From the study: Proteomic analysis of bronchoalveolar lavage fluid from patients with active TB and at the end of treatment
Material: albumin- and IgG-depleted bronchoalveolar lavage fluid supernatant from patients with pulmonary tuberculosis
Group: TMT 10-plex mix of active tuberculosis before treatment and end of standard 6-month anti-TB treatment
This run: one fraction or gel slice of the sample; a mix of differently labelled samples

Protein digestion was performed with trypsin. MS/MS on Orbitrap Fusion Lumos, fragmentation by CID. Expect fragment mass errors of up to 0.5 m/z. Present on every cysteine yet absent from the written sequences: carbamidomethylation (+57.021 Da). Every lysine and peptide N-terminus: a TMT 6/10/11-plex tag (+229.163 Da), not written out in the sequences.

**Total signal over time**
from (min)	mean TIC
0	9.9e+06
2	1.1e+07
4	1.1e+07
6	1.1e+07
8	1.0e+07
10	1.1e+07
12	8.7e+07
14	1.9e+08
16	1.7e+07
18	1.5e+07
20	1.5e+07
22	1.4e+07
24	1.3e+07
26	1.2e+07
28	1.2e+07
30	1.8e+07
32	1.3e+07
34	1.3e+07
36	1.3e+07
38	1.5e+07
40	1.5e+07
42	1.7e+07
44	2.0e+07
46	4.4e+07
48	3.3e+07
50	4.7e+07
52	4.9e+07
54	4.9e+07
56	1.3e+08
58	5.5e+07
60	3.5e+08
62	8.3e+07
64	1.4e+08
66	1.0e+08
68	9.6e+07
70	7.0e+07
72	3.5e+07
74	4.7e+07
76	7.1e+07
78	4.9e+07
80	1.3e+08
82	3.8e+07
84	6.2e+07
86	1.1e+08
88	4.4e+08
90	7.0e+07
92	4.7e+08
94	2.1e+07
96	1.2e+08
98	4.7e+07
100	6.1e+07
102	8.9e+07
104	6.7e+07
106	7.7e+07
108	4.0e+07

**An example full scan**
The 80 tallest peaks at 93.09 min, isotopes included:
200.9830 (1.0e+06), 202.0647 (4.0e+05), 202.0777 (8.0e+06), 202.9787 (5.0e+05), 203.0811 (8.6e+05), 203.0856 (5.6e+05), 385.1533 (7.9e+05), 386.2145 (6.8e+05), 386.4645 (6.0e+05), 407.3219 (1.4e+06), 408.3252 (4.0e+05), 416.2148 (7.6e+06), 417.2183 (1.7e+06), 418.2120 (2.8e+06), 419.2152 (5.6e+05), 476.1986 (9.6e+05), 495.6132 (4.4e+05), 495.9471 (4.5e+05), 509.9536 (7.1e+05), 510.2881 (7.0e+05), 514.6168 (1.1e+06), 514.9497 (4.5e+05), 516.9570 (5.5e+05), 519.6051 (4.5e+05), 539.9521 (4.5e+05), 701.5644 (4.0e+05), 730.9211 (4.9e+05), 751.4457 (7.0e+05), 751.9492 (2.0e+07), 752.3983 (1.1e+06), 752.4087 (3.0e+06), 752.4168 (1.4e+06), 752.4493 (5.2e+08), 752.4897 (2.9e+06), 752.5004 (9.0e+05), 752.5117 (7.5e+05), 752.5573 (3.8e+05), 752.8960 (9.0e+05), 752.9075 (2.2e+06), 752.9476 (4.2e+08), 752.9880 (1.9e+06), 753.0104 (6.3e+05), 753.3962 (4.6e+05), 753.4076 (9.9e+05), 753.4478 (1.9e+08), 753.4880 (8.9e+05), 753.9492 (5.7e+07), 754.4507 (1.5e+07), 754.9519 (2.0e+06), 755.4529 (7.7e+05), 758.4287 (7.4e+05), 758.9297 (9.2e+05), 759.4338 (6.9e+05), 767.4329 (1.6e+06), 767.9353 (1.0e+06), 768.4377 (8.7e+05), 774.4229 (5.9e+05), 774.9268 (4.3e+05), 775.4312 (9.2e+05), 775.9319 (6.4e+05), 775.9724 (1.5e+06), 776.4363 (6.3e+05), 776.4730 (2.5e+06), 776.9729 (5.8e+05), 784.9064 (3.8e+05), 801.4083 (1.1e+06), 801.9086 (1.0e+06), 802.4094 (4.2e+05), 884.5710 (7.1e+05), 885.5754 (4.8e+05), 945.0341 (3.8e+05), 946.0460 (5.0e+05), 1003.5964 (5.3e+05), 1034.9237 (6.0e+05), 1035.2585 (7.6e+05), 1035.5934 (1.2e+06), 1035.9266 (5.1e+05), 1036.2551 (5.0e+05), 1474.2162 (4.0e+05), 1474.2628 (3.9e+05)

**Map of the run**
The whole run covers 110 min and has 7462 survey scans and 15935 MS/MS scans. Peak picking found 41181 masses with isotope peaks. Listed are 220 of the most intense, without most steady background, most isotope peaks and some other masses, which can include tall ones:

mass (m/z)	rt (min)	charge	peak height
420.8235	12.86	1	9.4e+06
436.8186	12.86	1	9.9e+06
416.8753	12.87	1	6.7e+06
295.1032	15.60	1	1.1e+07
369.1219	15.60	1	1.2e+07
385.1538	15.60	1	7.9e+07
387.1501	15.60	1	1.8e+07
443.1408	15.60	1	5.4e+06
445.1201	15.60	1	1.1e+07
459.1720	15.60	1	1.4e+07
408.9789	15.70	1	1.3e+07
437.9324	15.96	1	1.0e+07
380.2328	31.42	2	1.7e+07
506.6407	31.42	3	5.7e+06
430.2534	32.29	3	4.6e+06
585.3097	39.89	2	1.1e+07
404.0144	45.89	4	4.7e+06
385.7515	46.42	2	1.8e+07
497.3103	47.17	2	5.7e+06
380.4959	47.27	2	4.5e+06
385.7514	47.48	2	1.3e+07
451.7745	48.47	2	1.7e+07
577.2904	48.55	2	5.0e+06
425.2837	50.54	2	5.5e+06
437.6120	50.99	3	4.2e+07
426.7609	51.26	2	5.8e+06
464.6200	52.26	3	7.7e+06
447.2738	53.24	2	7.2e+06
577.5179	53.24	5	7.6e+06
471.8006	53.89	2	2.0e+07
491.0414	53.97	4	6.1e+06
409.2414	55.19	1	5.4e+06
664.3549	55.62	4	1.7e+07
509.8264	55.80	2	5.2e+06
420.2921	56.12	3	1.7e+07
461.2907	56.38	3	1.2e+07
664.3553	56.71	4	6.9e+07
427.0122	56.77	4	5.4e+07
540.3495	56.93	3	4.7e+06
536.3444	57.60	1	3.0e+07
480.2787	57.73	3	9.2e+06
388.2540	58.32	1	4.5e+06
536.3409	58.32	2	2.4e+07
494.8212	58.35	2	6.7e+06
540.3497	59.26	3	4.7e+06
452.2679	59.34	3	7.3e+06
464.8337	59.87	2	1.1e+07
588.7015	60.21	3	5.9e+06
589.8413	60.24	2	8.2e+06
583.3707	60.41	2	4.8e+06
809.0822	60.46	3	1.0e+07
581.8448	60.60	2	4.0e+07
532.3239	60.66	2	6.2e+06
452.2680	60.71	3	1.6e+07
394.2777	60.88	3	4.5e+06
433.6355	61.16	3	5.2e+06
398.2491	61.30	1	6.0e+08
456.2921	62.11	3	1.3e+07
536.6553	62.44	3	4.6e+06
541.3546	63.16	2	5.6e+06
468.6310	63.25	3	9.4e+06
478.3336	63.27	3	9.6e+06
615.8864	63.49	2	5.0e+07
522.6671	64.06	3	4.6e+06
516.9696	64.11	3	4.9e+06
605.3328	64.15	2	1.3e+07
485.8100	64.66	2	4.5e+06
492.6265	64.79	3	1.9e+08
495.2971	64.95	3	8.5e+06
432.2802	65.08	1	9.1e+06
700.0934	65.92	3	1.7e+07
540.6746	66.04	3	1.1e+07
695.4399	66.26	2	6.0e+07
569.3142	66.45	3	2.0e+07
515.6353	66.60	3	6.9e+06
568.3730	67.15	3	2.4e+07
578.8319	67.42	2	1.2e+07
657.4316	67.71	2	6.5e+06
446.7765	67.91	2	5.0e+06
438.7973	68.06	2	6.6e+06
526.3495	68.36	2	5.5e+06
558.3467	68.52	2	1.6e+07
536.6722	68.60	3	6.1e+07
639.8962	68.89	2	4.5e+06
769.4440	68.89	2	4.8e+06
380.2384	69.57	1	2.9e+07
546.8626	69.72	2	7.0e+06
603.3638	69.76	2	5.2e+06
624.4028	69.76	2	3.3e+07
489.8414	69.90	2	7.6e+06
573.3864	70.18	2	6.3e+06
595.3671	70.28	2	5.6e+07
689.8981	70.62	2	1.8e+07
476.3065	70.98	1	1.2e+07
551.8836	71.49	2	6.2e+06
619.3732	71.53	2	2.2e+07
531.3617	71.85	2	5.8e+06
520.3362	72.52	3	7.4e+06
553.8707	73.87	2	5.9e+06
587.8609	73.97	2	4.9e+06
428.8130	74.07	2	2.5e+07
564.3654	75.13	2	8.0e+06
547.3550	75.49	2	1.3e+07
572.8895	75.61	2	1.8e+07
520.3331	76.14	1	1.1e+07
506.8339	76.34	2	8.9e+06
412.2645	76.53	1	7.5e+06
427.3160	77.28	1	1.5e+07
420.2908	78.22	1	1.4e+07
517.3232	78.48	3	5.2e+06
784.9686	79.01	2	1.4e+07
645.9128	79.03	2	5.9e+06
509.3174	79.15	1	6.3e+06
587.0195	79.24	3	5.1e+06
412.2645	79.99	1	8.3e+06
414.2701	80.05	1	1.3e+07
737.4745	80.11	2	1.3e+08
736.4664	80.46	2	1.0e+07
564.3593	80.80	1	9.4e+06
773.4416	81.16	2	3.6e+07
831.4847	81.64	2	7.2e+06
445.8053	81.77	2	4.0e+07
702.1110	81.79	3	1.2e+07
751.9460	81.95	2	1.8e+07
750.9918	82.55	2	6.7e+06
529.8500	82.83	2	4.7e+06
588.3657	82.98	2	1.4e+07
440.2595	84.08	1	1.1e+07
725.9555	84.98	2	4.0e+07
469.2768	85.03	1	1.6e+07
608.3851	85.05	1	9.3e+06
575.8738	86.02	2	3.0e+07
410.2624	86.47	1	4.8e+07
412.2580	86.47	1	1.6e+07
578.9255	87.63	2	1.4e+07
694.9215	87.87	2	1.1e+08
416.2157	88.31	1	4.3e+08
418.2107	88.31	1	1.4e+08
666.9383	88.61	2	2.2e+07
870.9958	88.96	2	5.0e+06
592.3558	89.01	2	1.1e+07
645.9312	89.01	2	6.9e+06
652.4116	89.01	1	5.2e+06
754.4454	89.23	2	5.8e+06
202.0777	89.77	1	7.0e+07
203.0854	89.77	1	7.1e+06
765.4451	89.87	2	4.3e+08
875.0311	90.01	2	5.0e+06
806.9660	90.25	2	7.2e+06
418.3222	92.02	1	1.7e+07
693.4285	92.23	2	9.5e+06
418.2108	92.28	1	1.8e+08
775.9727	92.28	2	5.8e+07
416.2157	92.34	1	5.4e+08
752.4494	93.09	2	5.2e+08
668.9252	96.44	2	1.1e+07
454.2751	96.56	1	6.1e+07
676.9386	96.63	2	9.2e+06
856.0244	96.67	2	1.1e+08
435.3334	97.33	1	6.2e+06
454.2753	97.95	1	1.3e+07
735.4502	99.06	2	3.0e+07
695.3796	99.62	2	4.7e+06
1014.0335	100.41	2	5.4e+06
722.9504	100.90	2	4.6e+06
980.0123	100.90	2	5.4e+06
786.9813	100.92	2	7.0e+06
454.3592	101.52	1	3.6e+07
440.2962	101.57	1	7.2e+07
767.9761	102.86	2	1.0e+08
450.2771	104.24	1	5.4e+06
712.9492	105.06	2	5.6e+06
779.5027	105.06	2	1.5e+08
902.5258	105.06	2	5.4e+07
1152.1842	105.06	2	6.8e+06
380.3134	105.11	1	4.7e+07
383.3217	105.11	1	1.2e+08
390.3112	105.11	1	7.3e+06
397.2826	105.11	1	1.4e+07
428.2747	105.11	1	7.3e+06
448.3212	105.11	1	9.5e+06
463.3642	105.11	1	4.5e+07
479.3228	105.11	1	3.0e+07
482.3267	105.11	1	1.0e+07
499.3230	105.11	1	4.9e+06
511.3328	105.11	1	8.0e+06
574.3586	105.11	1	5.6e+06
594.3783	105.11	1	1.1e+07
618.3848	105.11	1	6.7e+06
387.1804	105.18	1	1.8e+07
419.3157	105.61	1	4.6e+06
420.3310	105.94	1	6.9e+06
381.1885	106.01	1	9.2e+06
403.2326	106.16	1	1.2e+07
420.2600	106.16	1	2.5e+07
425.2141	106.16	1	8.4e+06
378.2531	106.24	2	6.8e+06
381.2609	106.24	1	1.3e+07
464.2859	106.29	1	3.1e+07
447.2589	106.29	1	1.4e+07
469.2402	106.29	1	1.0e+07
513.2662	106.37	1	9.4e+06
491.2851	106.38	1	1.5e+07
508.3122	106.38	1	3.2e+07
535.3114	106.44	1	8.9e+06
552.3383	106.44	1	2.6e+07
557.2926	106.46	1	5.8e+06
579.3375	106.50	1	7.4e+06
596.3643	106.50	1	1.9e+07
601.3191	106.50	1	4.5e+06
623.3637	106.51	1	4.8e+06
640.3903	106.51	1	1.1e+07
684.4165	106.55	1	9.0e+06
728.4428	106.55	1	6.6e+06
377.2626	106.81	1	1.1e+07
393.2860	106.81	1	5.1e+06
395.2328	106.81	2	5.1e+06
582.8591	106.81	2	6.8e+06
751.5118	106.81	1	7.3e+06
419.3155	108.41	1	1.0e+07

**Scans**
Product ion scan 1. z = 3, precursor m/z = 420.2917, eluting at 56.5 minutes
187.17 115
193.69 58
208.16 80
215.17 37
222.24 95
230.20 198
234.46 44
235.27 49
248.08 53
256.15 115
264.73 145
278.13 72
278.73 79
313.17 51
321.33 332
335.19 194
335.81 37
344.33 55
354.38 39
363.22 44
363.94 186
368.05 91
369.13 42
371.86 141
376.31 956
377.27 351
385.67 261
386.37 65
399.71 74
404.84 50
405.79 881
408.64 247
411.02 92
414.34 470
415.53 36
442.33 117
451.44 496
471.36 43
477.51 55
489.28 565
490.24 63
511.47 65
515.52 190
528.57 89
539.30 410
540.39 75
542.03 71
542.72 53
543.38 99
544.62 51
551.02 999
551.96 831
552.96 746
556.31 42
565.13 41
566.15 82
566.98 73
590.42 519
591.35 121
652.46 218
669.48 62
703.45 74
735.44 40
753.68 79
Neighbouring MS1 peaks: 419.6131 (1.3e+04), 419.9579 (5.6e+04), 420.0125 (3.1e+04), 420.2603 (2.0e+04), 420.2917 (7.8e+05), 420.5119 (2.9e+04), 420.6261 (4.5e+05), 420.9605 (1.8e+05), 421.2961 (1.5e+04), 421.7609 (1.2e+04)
Suggested sequence: RGILTLK
Posterior probability: 0.99
Source protein: Actin, cytoplasmic 1 (ACTB, P60709) (or a close relative)
Peaks accounted for: 222.24 b2 2+ | 335.19 b4 2+ | 376.31 y1 | 377.27 y1 13C | 385.67 b5 2+ | 386.37 b1 | 408.64 y5 2+ | 414.34 parent-H2O 3+ | 442.33 b6 2+ | 471.36 y2-H2O | 489.28 y2 | 490.24 y2 13C | 556.31 b3 | 590.42 y3 | 591.35 y3 13C | 669.48 b4 | 703.45 y4

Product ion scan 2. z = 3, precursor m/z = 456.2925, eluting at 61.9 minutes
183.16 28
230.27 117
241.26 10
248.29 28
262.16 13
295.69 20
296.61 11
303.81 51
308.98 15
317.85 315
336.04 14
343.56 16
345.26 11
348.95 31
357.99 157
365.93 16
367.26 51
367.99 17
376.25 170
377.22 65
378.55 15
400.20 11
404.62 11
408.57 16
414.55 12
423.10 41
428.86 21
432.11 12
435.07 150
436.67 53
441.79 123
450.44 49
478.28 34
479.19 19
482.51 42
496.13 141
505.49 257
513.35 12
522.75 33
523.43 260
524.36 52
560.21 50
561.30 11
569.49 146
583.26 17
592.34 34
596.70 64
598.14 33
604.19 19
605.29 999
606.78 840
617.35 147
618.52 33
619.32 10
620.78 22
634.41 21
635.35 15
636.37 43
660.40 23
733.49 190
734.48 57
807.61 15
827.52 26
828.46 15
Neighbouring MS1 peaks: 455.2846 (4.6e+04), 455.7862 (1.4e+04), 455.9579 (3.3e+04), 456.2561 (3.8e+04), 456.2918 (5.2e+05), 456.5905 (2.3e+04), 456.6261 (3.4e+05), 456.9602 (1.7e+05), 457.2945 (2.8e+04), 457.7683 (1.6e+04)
Suggested sequence: FTRPLFK
Posterior probability: 0.99
Source protein: Leukotriene A-4 hydrolase (LTA4H, P09960)
Peaks accounted for: 317.85 b3 2+ | 367.26 y4 2+ | 376.25 y1 | 478.28 b2 | 496.13 y6 2+ or b6 2+ | 523.43 y2 | 524.36 y2 13C | 617.35 b3-NH3 | 618.52 b3-NH3 13C | 634.41 b3 | 636.37 y3 | 733.49 y4 | 734.48 y4 13C | 827.52 b5-NH3 | 828.46 b5-NH3 13C

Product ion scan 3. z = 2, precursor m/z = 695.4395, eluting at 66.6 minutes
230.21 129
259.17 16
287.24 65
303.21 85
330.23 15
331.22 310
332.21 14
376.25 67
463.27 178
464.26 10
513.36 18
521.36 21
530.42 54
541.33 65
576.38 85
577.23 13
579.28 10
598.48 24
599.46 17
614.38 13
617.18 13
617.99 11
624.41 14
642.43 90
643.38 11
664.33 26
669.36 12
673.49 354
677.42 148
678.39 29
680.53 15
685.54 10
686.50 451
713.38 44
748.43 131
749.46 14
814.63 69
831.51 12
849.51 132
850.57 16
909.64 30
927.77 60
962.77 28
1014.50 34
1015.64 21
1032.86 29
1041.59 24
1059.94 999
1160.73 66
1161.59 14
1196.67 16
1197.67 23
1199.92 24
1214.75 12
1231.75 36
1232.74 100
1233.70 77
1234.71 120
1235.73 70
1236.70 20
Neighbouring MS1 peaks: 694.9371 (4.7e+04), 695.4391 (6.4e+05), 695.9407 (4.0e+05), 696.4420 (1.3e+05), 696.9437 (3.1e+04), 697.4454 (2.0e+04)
Suggested sequence: TPLTATLSK
Posterior probability: 0.99
Source protein: Immunoglobulin heavy constant alpha 1 (IGHA1, P01876)
Peaks accounted for: 303.21 a1 | 331.22 b1 | 376.25 y1 | 463.27 y2 | 464.26 y2 13C | 521.36 y8-H2O 2+ | 530.42 y8 2+ | 541.33 b3 | 576.38 y3 | 577.23 y3 13C | 624.41 b4-H2O | 642.43 b4 | 643.38 b4 13C | 677.42 y4 | 678.39 y4 13C | 686.50 parent-H2O 2+ | 713.38 b5 | 748.43 y5 | 749.46 y5 13C | 814.63 b6 | 849.51 y6 | 850.57 y6 13C | 909.64 b7-H2O | 1014.50 b8 | 1015.64 b8 13C | 1041.59 y8-H2O

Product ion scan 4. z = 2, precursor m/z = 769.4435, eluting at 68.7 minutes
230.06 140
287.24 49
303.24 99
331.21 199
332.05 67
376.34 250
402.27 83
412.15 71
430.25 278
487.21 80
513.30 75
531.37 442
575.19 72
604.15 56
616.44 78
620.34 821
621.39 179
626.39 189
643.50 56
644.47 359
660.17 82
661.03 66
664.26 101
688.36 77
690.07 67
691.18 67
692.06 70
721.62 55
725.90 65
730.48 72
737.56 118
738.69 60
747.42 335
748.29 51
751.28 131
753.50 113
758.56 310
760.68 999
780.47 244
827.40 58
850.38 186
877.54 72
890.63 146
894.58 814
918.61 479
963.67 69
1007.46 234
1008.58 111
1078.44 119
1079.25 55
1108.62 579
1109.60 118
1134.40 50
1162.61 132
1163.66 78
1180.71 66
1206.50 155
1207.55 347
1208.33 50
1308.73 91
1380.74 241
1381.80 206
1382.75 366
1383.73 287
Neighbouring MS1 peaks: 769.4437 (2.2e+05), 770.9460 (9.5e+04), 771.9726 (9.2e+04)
Suggested sequence: TVTINCPFK
Posterior probability: 0.99
Source protein: Polymeric immunoglobulin receptor (PIGR, P01833)
Peaks accounted for: 303.24 a1 | 331.21 b1 | 376.34 y1 | 402.27 a2 | 412.15 b2-H2O | 430.25 b2 | 513.30 b3-H2O | 531.37 b3 | 616.44 a4 | 620.34 y3 | 621.39 y3 13C | 626.39 b4-H2O | 644.47 b4 | 730.48 a5 | 758.56 b5 | 760.68 parent-H2O 2+ | 780.47 y4 | 877.54 y5-NH3 | 890.63 a6 | 894.58 y5 | 918.61 b6 | 1007.46 y6 | 1008.58 y6 13C | 1108.62 y7 | 1109.60 y7 13C | 1162.61 b8 | 1163.66 b8 13C | 1207.55 y8

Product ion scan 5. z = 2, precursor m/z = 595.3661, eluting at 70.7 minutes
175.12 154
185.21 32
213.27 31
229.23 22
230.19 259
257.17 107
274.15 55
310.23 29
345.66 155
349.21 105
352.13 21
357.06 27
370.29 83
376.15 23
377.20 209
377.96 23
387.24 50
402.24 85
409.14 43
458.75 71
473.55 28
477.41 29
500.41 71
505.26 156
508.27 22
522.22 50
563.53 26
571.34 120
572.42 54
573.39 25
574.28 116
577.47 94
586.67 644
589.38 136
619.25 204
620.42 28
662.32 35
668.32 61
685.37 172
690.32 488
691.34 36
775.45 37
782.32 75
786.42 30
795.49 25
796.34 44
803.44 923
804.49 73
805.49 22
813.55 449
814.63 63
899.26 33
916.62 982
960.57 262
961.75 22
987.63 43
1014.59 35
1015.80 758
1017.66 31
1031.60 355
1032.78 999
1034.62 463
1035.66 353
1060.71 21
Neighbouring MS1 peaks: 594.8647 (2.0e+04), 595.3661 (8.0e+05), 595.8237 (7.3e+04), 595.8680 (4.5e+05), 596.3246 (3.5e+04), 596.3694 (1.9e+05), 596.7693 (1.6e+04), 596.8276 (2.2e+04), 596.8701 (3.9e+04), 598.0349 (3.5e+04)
Suggested sequence: FQNALLVR
Posterior probability: 0.50
Other possibilities: FQNALIVR - 0.50
Source protein: Albumin (ALB, P02768)
Peaks accounted for (best match): 175.12 y1 | 257.17 y2-NH3 | 274.15 y2 | 349.21 a1 | 370.29 y3-NH3 | 377.20 b1 | 387.24 y3 | 477.41 a2 | 500.41 y4 | 505.26 b2 | 571.34 y5 | 572.42 y5 13C | 586.67 parent-H2O 2+ | 619.25 b3 | 620.42 b3 13C | 662.32 a4 | 668.32 y6-NH3 | 685.37 y6 | 690.32 b4 | 691.34 b4 13C | 775.45 a5 | 786.42 b5-NH3 | 795.49 y7-H2O | 796.34 y7-NH3 | 803.44 b5 | 804.49 b5 13C | 813.55 y7 | 814.63 y7 13C | 916.62 b6 | 987.63 a7

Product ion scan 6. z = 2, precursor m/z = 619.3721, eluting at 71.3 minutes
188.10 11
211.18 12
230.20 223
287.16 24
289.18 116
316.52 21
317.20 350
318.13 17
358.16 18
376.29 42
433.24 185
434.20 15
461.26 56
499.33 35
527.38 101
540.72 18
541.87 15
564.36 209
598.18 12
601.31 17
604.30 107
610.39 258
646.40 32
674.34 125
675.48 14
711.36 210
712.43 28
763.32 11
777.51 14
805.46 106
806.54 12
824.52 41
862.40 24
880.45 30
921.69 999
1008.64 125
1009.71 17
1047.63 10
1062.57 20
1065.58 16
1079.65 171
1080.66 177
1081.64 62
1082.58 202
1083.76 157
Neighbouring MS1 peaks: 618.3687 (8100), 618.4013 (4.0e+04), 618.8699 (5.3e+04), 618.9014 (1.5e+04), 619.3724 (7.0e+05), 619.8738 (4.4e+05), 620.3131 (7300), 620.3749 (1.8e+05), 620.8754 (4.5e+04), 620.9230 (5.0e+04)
Suggested sequence: SPLFMGK
Posterior probability: 0.99
Source protein: Alpha-1-antitrypsin (SERPINA1, P01009)
Peaks accounted for: 289.18 a1 | 317.20 b1 | 376.29 y1 | 433.24 y2 | 434.20 y2 13C | 461.26 y6 2+ | 499.33 a3 | 527.38 b3 | 564.36 y3 | 610.39 parent-H2O 2+ | 646.40 a4 | 674.34 b4 | 675.48 b4 13C | 711.36 y4 | 712.43 y4 13C | 805.46 b5 | 824.52 y5 | 862.40 b6 | 921.69 y6

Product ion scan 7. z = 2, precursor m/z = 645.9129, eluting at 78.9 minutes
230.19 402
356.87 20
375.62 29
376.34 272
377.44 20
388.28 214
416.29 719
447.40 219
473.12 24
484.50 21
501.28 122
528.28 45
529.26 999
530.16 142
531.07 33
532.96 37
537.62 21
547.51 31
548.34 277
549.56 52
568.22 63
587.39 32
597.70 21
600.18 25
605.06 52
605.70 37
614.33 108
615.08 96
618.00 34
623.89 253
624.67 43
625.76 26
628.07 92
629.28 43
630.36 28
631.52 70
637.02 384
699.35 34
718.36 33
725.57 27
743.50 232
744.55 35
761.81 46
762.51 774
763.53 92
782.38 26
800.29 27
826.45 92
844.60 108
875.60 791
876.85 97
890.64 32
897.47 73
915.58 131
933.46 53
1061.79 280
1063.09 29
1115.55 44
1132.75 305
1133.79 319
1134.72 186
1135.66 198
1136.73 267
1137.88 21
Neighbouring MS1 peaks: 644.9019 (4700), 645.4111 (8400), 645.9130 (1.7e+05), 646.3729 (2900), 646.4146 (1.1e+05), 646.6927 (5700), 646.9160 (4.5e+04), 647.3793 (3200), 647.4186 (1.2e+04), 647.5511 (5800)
Suggested sequence: WLLTTAK
Posterior probability: 0.95
Source protein: Haptoglobin (HP, P00738) (or a close relative)
Peaks accounted for: 376.34 y1 | 377.44 y1 13C | 388.28 a1 | 416.29 b1 | 447.40 y2 | 501.28 a2 | 529.26 b2 | 530.16 b2 13C | 548.34 y3 | 614.33 a3 | 631.52 y4-H2O | 637.02 parent-H2O 2+ | 725.57 b4-H2O | 743.50 b4 | 762.51 y5 | 763.53 y5 13C | 826.45 b5-H2O | 844.60 b5 | 875.60 y6 | 897.47 b6-H2O | 915.58 b6

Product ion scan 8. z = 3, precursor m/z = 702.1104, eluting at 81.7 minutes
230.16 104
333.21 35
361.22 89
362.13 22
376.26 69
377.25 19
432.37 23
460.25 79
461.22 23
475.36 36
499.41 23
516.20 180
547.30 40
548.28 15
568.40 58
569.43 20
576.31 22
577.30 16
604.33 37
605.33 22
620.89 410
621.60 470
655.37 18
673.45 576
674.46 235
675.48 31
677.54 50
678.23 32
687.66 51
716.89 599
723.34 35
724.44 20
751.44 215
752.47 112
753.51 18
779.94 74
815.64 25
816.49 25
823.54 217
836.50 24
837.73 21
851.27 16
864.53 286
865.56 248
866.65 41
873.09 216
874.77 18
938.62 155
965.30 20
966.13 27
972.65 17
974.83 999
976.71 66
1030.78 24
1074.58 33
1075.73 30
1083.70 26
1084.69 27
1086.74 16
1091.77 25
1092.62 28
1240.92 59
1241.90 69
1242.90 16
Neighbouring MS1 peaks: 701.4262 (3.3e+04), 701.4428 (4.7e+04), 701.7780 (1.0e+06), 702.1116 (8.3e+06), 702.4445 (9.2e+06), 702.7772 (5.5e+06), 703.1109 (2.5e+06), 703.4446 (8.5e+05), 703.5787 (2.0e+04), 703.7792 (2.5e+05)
Suggested sequence: MVSGFIPLKPTVK
Posterior probability: 0.99
Source protein: Alpha-2-macroglobulin (A2M, P01023) (or a close relative)
Peaks accounted for: 333.21 a1 | 361.22 b1 | 362.13 b1 13C | 376.26 y1 | 377.25 y1 13C | 432.37 a2 | 460.25 b2 | 461.22 b2 13C | 475.36 y2 | 516.20 y5 2+ | 547.30 b3 | 548.28 b3 13C | 604.33 b4 | 620.89 y7 2+ | 673.45 y4 | 674.46 y4 13C | 677.54 y8 2+ | 716.89 b9 2+ | 751.44 b5 | 752.47 b5 13C | 815.64 b11 2+ | 864.53 b6 | 1030.78 y5 | 1074.58 b8 | 1240.92 y7

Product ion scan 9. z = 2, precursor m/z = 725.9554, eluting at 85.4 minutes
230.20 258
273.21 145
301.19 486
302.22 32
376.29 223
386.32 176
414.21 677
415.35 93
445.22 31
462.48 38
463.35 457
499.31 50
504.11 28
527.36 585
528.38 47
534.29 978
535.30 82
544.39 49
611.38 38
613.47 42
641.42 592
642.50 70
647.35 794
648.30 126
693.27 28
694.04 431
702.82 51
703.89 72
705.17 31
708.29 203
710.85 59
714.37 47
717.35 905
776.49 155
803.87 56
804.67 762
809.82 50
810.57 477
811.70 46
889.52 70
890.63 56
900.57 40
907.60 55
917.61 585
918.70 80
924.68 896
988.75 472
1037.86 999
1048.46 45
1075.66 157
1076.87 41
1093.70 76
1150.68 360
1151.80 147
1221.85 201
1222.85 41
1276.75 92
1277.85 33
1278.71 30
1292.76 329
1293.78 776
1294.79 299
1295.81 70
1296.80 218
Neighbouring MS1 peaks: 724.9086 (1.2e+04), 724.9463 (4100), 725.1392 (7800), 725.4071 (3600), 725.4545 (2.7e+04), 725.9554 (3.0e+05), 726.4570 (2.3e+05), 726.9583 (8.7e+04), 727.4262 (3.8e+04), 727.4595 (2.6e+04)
Suggested sequence: AILNYIASK
Posterior probability: 0.99
Source protein: Glutathione S-transferase A1 (GSTA1, P08263) (or a close relative)
Peaks accounted for: 273.21 a1 | 301.19 b1 | 376.29 y1 | 386.32 a2 | 414.21 b2 | 415.35 b2 13C | 445.22 y2-H2O | 463.35 y2 | 499.31 a3 | 527.36 b3 | 528.38 b3 13C | 534.29 y3 | 535.30 y3 13C | 613.47 a4 | 641.42 b4 | 642.50 b4 13C | 647.35 y4 | 648.30 y4 13C | 717.35 parent-H2O 2+ | 776.49 a5 | 804.67 b5 | 810.57 y5 | 811.70 y5 13C | 889.52 a6 | 900.57 b6-NH3 | 907.60 y6-NH3 | 917.61 b6 | 918.70 b6 13C | 924.68 y6 | 988.75 b7 | 1037.86 y7 | 1075.66 b8 | 1150.68 y8 | 1151.80 y8 13C

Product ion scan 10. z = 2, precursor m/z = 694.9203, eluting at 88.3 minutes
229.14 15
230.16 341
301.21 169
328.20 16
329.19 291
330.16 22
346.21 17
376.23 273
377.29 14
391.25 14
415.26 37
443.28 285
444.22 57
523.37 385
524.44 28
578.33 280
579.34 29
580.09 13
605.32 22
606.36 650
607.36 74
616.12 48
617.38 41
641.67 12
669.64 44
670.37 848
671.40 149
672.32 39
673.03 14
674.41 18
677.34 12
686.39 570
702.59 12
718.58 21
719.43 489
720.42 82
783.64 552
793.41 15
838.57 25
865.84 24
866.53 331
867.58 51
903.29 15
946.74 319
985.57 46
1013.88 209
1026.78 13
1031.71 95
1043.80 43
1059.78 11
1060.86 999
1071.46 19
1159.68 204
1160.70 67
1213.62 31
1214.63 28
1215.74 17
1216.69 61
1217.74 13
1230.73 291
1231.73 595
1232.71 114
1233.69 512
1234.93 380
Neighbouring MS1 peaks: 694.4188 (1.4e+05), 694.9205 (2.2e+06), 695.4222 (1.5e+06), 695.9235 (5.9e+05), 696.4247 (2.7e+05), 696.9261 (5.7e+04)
Suggested sequence: VNINVPM(+15.99)K
Posterior probability: 0.55
Other possibilities: VNINPVM(+15.99)K - 0.30
Source protein: Cullin-1 (CUL1, Q13616), if the peptide is right
Peaks accounted for (best match): 301.21 a1 | 329.19 b1 | 376.23 y1 | 377.29 y1 13C | 415.26 a2 | 443.28 b2 | 444.22 b2 13C | 523.37 y2 | 524.44 y2 13C | 670.37 b4 | 671.40 b4 13C | 686.39 parent-H2O 2+ | 719.43 y4 | 720.42 y4 13C | 838.57 a6 | 866.53 b6 | 867.58 b6 13C | 946.74 y6 | 985.57 a7

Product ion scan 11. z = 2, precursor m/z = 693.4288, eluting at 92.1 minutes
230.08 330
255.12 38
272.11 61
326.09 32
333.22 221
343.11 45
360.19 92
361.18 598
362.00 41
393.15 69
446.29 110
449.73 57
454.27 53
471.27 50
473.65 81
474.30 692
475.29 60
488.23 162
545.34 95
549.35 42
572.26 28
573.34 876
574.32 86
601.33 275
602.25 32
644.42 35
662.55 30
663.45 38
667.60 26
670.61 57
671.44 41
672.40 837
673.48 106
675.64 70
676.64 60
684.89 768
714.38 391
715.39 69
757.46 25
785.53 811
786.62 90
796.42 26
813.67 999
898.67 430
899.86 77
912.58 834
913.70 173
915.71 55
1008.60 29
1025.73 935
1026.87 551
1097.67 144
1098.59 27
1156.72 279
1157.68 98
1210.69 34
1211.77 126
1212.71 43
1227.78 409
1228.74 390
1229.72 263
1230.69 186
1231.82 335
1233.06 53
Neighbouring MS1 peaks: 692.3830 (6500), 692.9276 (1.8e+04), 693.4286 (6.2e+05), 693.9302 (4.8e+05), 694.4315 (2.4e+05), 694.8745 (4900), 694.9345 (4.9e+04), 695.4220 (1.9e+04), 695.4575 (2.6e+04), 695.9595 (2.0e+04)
Suggested sequence: MLVVLLQANR
Posterior probability: 0.99
Source protein: Annexin A5 (ANXA5, P08758)
Peaks accounted for: 272.11 y2-NH3 | 333.22 a1 | 343.11 y3-NH3 | 360.19 y3 | 361.18 b1 | 362.00 b1 13C | 446.29 a2 | 471.27 y4-NH3 | 474.30 b2 | 475.29 b2 13C | 488.23 y4 | 545.34 a3 | 573.34 b3 | 574.32 b3 13C | 601.33 y5 | 602.25 y5 13C | 644.42 a4 | 672.40 b4 | 673.48 b4 13C | 684.89 parent-H2O 2+ | 714.38 y6 | 715.39 y6 13C | 757.46 a5 | 785.53 b5 | 786.62 b5 13C | 796.42 y7-NH3 | 813.67 y7 | 898.67 b6 | 899.86 b6 13C | 912.58 y8 | 913.70 y8 13C | 1025.73 y9 | 1026.87 y9 13C | 1097.67 b8 | 1098.59 b8 13C | 1211.77 b9 | 1212.71 b9 13C

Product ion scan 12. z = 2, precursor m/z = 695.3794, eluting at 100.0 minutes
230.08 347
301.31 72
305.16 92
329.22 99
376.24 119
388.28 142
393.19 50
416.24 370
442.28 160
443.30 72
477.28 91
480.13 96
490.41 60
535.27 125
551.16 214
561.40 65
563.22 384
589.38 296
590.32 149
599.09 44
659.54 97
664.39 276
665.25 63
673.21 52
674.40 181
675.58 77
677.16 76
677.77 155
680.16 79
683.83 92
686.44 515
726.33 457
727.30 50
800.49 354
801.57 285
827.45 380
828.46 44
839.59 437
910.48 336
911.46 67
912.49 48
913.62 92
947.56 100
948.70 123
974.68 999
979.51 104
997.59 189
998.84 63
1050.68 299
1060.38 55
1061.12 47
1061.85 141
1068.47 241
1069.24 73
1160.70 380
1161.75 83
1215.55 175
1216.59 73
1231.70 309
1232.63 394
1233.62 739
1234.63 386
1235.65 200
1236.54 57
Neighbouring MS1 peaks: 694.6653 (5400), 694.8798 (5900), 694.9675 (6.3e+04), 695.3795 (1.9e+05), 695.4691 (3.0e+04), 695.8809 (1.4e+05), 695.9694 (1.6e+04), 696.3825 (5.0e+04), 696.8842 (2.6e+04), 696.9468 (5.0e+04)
Suggested sequence: WFYIASAFR
Posterior probability: 0.99
Source protein: Alpha-1-acid glycoprotein 1 (ORM1, P02763) (or a close relative)
Peaks accounted for: 305.16 y2-NH3 | 376.24 y3-NH3 | 388.28 a1 | 393.19 y3 | 416.24 b1 | 480.13 y4 | 535.27 a2 | 551.16 y5 | 563.22 b2 | 664.39 y6 | 665.25 y6 13C | 686.44 parent-H2O 2+ | 726.33 b3 | 727.30 b3 13C | 827.45 y7 | 828.46 y7 13C | 839.59 b4 | 910.48 b5 | 911.46 b5 13C | 974.68 y8 | 979.51 b6-H2O | 997.59 b6 | 1050.68 b7-H2O | 1068.47 b7 | 1215.55 b8 | 1216.59 b8 13C

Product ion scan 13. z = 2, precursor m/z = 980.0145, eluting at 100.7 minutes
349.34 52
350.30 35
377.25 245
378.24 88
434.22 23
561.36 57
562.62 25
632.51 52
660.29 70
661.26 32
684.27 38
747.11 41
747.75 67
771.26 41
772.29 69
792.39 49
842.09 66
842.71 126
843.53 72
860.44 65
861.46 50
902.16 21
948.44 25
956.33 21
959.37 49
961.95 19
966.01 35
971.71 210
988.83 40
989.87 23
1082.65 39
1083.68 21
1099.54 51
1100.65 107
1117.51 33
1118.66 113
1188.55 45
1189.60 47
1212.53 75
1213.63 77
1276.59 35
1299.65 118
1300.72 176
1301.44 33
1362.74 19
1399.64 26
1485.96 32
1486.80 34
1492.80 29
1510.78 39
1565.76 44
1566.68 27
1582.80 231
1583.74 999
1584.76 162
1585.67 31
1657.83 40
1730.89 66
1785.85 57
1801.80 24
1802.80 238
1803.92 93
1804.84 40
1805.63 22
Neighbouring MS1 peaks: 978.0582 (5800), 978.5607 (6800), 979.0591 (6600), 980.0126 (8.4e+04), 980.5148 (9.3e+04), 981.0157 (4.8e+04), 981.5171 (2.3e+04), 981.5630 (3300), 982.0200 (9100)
Suggested sequence: FPSVSLQEASSFFQR
Posterior probability: 0.99
Source protein: Proline-rich protein 4 (PRR4, Q16378)
Peaks accounted for: 349.34 a1 | 377.25 b1 | 378.24 b1 13C | 561.36 b3 | 632.51 a4 | 660.29 b4 | 661.26 b4 13C | 684.27 y5 | 771.26 y6 | 842.71 y7 or b6-H2O | 860.44 b6 | 1082.65 y9-NH3 | 1083.68 y9-NH3 13C | 1100.65 b8-NH3 | 1117.51 b8 | 1188.55 b9 | 1212.53 y10 | 1299.65 y11 | 1362.74 b11 | 1492.80 b12-NH3 | 1565.76 y14-NH3 | 1566.68 y14-NH3 13C | 1582.80 y14

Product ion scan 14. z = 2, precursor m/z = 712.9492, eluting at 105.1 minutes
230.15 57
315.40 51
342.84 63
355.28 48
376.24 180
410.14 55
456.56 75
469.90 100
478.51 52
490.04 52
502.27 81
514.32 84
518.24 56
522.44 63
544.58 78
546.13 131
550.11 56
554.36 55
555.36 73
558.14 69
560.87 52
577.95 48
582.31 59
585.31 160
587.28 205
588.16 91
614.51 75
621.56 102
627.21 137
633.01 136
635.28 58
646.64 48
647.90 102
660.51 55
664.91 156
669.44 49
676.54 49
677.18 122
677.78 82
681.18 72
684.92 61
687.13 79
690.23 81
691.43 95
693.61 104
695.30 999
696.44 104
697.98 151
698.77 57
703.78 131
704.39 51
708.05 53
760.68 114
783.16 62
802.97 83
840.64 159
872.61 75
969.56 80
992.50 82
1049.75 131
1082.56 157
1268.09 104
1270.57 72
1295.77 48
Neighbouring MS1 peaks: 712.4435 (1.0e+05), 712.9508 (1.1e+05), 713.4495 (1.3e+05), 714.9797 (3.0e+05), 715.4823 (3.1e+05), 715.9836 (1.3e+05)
Suggested sequence: ILEFFGLK
Posterior probability: 0.99
Source protein: Protein disulfide-isomerase (P4HB, P07237)
Peaks accounted for: 315.40 a1 | 376.24 y1 | 546.13 y3 | 585.31 b3 | 693.61 y4 | 703.78 parent-H2O 2+ | 840.64 y5 | 969.56 y6 | 1049.75 b7 | 1082.56 y7

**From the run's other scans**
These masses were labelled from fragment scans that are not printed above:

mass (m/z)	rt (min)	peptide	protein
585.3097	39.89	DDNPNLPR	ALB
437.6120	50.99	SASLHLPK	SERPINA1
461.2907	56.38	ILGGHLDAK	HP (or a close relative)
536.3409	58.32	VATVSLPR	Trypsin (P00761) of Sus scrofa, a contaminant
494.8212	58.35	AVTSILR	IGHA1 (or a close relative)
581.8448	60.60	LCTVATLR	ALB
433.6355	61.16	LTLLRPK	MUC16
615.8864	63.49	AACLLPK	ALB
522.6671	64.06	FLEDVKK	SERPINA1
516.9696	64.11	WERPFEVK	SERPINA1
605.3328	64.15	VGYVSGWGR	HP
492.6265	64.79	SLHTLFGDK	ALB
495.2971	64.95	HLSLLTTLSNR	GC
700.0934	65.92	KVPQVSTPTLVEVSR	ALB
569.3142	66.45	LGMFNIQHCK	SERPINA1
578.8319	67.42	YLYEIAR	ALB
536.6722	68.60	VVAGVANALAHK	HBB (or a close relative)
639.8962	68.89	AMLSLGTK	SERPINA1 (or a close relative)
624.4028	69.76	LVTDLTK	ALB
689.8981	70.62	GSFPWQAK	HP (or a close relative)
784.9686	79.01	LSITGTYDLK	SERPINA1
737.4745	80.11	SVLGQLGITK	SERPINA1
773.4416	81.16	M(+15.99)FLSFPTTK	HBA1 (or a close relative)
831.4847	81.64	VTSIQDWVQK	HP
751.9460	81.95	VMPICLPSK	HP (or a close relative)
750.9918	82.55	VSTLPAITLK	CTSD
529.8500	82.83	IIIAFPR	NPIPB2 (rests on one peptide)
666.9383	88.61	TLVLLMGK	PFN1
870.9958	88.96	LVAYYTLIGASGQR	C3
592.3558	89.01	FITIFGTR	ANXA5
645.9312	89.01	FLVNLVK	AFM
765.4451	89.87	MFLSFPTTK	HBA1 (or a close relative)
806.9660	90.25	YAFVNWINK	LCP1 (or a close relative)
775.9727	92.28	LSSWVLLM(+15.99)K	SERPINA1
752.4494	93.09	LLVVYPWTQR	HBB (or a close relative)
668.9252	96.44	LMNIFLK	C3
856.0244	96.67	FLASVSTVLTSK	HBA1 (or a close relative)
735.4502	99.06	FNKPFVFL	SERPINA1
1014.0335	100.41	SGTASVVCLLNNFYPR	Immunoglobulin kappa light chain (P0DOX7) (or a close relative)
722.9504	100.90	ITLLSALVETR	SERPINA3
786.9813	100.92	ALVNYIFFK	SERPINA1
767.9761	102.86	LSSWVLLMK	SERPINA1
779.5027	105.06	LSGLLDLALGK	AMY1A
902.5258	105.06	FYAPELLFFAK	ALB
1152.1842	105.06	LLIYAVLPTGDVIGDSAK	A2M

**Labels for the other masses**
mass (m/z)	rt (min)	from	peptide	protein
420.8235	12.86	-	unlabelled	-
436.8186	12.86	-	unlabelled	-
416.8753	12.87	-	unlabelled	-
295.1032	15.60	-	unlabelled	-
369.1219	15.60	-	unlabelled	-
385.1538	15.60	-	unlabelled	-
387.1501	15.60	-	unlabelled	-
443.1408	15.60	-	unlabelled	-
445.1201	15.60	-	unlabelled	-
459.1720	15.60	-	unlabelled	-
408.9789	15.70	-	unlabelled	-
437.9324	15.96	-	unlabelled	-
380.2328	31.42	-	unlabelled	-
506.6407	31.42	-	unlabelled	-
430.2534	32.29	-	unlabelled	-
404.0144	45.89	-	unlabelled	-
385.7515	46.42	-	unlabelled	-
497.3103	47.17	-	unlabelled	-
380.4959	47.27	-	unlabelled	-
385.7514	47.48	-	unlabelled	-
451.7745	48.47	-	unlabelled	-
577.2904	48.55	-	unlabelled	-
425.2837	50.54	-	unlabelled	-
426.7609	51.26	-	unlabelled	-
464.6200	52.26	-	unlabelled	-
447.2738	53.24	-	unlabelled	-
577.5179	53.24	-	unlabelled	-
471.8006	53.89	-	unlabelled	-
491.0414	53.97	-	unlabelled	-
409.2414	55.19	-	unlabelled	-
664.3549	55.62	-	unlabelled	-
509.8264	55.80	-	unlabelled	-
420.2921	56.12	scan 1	RGILTLK	ACTB (or a close relative)
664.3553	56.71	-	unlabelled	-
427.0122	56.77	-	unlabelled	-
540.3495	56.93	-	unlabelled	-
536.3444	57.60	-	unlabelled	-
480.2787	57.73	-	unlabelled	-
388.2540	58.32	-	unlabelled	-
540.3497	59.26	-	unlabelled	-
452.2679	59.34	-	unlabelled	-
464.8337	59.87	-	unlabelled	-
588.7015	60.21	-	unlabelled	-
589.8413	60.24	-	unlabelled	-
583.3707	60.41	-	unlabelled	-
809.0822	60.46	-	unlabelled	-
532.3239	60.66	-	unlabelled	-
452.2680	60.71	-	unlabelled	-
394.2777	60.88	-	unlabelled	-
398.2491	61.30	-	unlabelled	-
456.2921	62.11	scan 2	FTRPLFK	LTA4H
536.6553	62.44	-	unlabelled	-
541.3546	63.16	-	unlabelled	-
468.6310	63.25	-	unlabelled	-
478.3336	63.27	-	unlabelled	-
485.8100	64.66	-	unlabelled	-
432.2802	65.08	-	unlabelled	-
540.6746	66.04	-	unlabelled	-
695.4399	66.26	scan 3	TPLTATLSK	IGHA1
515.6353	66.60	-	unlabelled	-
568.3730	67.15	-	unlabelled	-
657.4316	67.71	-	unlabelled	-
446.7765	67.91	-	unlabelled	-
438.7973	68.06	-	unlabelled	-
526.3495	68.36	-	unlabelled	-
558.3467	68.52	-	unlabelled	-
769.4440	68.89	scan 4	TVTINCPFK	PIGR
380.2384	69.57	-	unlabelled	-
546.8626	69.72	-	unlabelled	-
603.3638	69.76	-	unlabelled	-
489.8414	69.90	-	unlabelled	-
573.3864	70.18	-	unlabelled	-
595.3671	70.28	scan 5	FQNALLVR (I or L uncertain)	ALB
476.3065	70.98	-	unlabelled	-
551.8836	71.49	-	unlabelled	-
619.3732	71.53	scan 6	SPLFMGK	SERPINA1
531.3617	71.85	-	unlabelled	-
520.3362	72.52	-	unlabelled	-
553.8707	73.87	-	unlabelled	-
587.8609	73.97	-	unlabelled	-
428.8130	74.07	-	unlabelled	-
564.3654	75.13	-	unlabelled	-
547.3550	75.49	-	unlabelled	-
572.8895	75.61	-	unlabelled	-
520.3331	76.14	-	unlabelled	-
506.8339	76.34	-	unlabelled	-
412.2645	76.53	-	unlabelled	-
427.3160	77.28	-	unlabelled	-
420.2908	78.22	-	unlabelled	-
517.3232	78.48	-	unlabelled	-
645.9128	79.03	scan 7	WLLTTAK	HP (or a close relative)
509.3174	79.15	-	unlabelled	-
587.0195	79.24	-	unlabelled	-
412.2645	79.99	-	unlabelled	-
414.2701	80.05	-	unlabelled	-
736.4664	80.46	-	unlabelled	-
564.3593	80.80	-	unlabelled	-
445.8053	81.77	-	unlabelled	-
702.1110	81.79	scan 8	MVSGFIPLKPTVK	A2M (or a close relative)
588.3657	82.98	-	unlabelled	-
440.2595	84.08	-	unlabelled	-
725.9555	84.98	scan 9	AILNYIASK	GSTA1 (or a close relative)
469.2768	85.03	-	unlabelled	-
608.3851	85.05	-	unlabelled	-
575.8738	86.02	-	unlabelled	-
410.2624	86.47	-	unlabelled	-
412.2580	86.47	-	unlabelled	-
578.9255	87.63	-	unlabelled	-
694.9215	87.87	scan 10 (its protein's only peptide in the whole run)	VNINVPM(+15.99)K (uncertain)	CUL1, if the peptide is right (rests on one peptide)
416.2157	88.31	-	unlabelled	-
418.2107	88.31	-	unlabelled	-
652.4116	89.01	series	probably an ethoxylated polymer, in a series with steps of C2H4O	-
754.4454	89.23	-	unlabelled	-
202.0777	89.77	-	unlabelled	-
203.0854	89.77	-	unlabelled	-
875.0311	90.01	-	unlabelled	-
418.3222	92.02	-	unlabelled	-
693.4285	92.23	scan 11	MLVVLLQANR	ANXA5
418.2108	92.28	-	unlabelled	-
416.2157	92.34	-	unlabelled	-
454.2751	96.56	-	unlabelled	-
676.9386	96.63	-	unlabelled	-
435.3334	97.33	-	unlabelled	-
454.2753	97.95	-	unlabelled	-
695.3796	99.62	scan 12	WFYIASAFR	ORM1 (or a close relative)
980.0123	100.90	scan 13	FPSVSLQEASSFFQR	PRR4
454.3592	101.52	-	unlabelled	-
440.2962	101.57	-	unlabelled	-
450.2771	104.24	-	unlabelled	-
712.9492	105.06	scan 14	ILEFFGLK	P4HB
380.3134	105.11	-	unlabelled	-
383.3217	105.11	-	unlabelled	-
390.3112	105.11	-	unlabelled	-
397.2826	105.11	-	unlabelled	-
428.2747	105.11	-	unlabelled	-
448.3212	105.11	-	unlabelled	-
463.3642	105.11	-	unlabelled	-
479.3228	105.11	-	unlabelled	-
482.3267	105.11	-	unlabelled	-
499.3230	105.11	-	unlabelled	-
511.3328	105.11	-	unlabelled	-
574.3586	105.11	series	probably an ethoxylated polymer, in a series with steps of C2H4O	-
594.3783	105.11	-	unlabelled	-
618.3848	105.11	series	probably an ethoxylated polymer, in a series with steps of C2H4O	-
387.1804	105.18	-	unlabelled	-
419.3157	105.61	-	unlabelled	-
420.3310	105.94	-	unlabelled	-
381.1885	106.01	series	probably an ethoxylated polymer, in a series with steps of C2H4O	-
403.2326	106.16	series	probably an ethoxylated polymer, in a series with steps of C2H4O	-
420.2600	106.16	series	probably an ethoxylated polymer, in a series with steps of C2H4O	-
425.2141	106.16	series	probably an ethoxylated polymer, in a series with steps of C2H4O	-
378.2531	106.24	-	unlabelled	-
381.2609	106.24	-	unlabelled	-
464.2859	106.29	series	probably an ethoxylated polymer, in a series with steps of C2H4O	-
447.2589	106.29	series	probably an ethoxylated polymer, in a series with steps of C2H4O	-
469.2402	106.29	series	probably an ethoxylated polymer, in a series with steps of C2H4O	-
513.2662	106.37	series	probably an ethoxylated polymer, in a series with steps of C2H4O	-
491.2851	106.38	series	probably an ethoxylated polymer, in a series with steps of C2H4O	-
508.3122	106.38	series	probably an ethoxylated polymer, in a series with steps of C2H4O	-
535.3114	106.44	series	probably an ethoxylated polymer, in a series with steps of C2H4O	-
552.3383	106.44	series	probably an ethoxylated polymer, in a series with steps of C2H4O	-
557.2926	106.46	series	probably an ethoxylated polymer, in a series with steps of C2H4O	-
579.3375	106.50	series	probably an ethoxylated polymer, in a series with steps of C2H4O	-
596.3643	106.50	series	probably an ethoxylated polymer, in a series with steps of C2H4O	-
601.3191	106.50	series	probably an ethoxylated polymer, in a series with steps of C2H4O	-
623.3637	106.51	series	probably an ethoxylated polymer, in a series with steps of C2H4O	-
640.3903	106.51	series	probably an ethoxylated polymer, in a series with steps of C2H4O	-
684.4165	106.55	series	probably an ethoxylated polymer, in a series with steps of C2H4O	-
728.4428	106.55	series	probably an ethoxylated polymer, in a series with steps of C2H4O	-
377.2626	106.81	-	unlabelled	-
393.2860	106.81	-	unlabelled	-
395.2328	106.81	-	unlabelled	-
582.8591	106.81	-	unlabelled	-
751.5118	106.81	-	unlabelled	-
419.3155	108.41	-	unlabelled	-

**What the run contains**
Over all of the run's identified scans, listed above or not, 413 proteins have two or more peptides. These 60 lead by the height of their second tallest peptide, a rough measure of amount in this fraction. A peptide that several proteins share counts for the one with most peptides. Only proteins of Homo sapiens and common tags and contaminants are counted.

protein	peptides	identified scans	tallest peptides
Hemoglobin subunit alpha (HBA1, P69905)	18	92	4.3e+08 1.1e+08 3.3e+06
Alpha-1-antitrypsin (SERPINA1, P01009)	42	159	1.3e+08 1.0e+08 4.2e+07
Hemoglobin subunit beta (HBB, P68871)	12	51	5.2e+08 6.1e+07 6.0e+07
Albumin (ALB, P02768)	70	148	1.9e+08 5.6e+07 5.4e+07
Immunoglobulin heavy constant alpha 1 (IGHA1, P01876)	32	54	6.0e+07 3.8e+07 6.7e+06
Haptoglobin (HP, P00738)	25	45	1.8e+07 1.8e+07 1.3e+07
Annexin A5 (ANXA5, P08758)	14	18	1.1e+07 9.5e+06 1.3e+06
Alpha-2-macroglobulin (A2M, P01023)	62	93	1.2e+07 6.8e+06 4.4e+06
Complement C3 (C3, P01024)	49	58	1.1e+07 5.0e+06 2.0e+06
BPI fold-containing family B member 1 (BPIFB1, Q8TDL5)	26	32	5.1e+06 4.5e+06 2.7e+06
Alpha-1-acid glycoprotein 1 (ORM1, P02763)	11	25	4.7e+06 3.5e+06 1.6e+06
Serotransferrin (TF, P02787)	51	87	7.9e+06 3.1e+06 2.6e+06
Alpha-1-antichymotrypsin (SERPINA3, P01011)	17	23	4.6e+06 3.1e+06 1.3e+06
Polymeric immunoglobulin receptor (PIGR, P01833)	26	36	4.8e+06 3.0e+06 1.1e+06
Vitamin D-binding protein (GC, P02774)	19	26	8.5e+06 2.8e+06 1.3e+06
Protein disulfide-isomerase (P4HB, P07237)	5	6	5.6e+06 2.8e+06 1.5e+05
Thyroxine-binding globulin (SERPINA7, P05543)	5	8	3.5e+06 2.7e+06 1.3e+05
Actin, cytoplasmic 1 (ACTB, P60709) (or a close relative)	15	26	1.7e+07 2.6e+06 1.1e+06
Matrix metalloproteinase-9 (MMP9, P14780)	5	7	4.1e+06 2.6e+06 4.8e+05
Protein S100-A9 (S100A9, P06702)	7	9	2.7e+06 2.2e+06 1.9e+06
Prolactin-inducible protein (PIP, P12273)	8	13	4.6e+06 2.1e+06 4.9e+05
Heat shock protein HSP 90-alpha (HSP90AA1, P07900)	15	21	4.4e+06 1.9e+06 1.0e+06
Mucin-16 (MUC16, Q8WXI7)	6	7	5.2e+06 1.8e+06 2.2e+05
Hemopexin (HPX, P02790)	21	28	2.0e+06 1.7e+06 1.1e+06
6-phosphogluconate dehydrogenase, decarboxylating (PGD, P52209)	5	6	2.0e+06 1.7e+06 2.1e+05
Zinc-alpha-2-glycoprotein (AZGP1, P25311)	11	13	1.7e+06 1.6e+06 3.7e+05
Plastin-2 (LCP1, P13796)	27	38	7.2e+06 1.4e+06 9.6e+05
Mucin-5B (MUC5B, Q9HC84)	28	31	2.3e+06 1.4e+06 1.2e+06
Alpha-amylase 1A (AMY1A, P0DUB6)	20	27	1.5e+08 1.3e+06 7.4e+05
Cathepsin D (CTSD, P07339)	15	19	6.7e+06 1.3e+06 3.2e+05
Alpha-1B-glycoprotein (A1BG, P04217)	11	11	1.7e+06 1.3e+06 8.7e+05
Gelsolin (GSN, P06396)	16	17	2.3e+06 1.2e+06 9.7e+05
Moesin (MSN, P26038)	14	17	2.8e+06 1.2e+06 7.8e+05
Protein S100-A8 (S100A8, P05109)	6	8	2.8e+06 1.2e+06 5.0e+05
Glutathione S-transferase A1 (GSTA1, P08263) (or a close relative)	8	13	4.0e+07 1.1e+06 9.8e+05
Immunoglobulin kappa light chain (P0DOX7) (or a close relative)	14	22	5.4e+06 1.0e+06 9.9e+05
Antithrombin-III (SERPINC1, P01008)	17	17	1.5e+06 1.0e+06 8.6e+05
Immunoglobulin heavy constant mu (IGHM, P01871)	11	12	1.3e+06 1.0e+06 7.9e+05
Immunoglobulin gamma-1 heavy chain (P0DOX5)	14	18	1.2e+06 9.8e+05 8.3e+05
Fibrinogen gamma chain (FGG, P02679)	19	23	4.2e+06 9.3e+05 4.8e+05
Plasma protease C1 inhibitor (SERPING1, P05155)	13	14	9.0e+05 9.0e+05 6.5e+05
Serpin B3 (SERPINB3, P29508)	5	5	8.2e+05 8.2e+05 2.1e+05
Napsin-A (NAPSA, O96009)	5	7	3.3e+06 7.8e+05 3.4e+05
Glutathione S-transferase omega-1 (GSTO1, P78417)	4	9	7.9e+05 7.7e+05 1.2e+05
Ceruloplasmin (CP, P00450)	23	29	2.0e+06 7.5e+05 6.0e+05
Fibrinogen beta chain (FGB, P02675)	14	15	1.8e+06 7.5e+05 5.1e+05
Immunoglobulin J chain (JCHAIN, P01591)	4	4	1.1e+06 7.3e+05 3.1e+05
Transcobalamin-1 (TCN1, P20061)	12	17	1.0e+06 7.2e+05 5.6e+05
Profilin-1 (PFN1, P07737)	6	14	2.2e+07 7.0e+05 2.7e+05
14-3-3 protein epsilon (YWHAE, P62258)	7	10	6.8e+06 6.7e+05 2.8e+05
Annexin A6 (ANXA6, P08133)	8	9	9.3e+05 6.7e+05 5.9e+05
Immunoglobulin lambda-1 light chain (P0DOX8) (or a close relative)	7	11	2.0e+06 6.6e+05 1.2e+05
Annexin A2 (ANXA2, P07355)	12	14	1.5e+06 6.5e+05 3.5e+05
Trypsin (P00761, Sus scrofa), a common contaminant	4	5	2.4e+07 6.4e+05 5.3e+04
Calreticulin (CALR, P27797)	5	7	1.7e+06 6.1e+05 1.8e+05
Lactotransferrin (LTF, P02788)	19	22	2.7e+06 5.9e+05 5.4e+05
Myeloperoxidase (MPO, P05164)	9	10	1.4e+06 5.9e+05 2.8e+05
Kininogen-1 (KNG1, P01042)	10	10	5.6e+05 5.4e+05 4.1e+05
Leukotriene A-4 hydrolase (LTA4H, P09960)	11	15	1.3e+07 5.3e+05 4.3e+05
Filamin-A (FLNA, P21333)	16	17	1.8e+06 5.1e+05 4.6e+05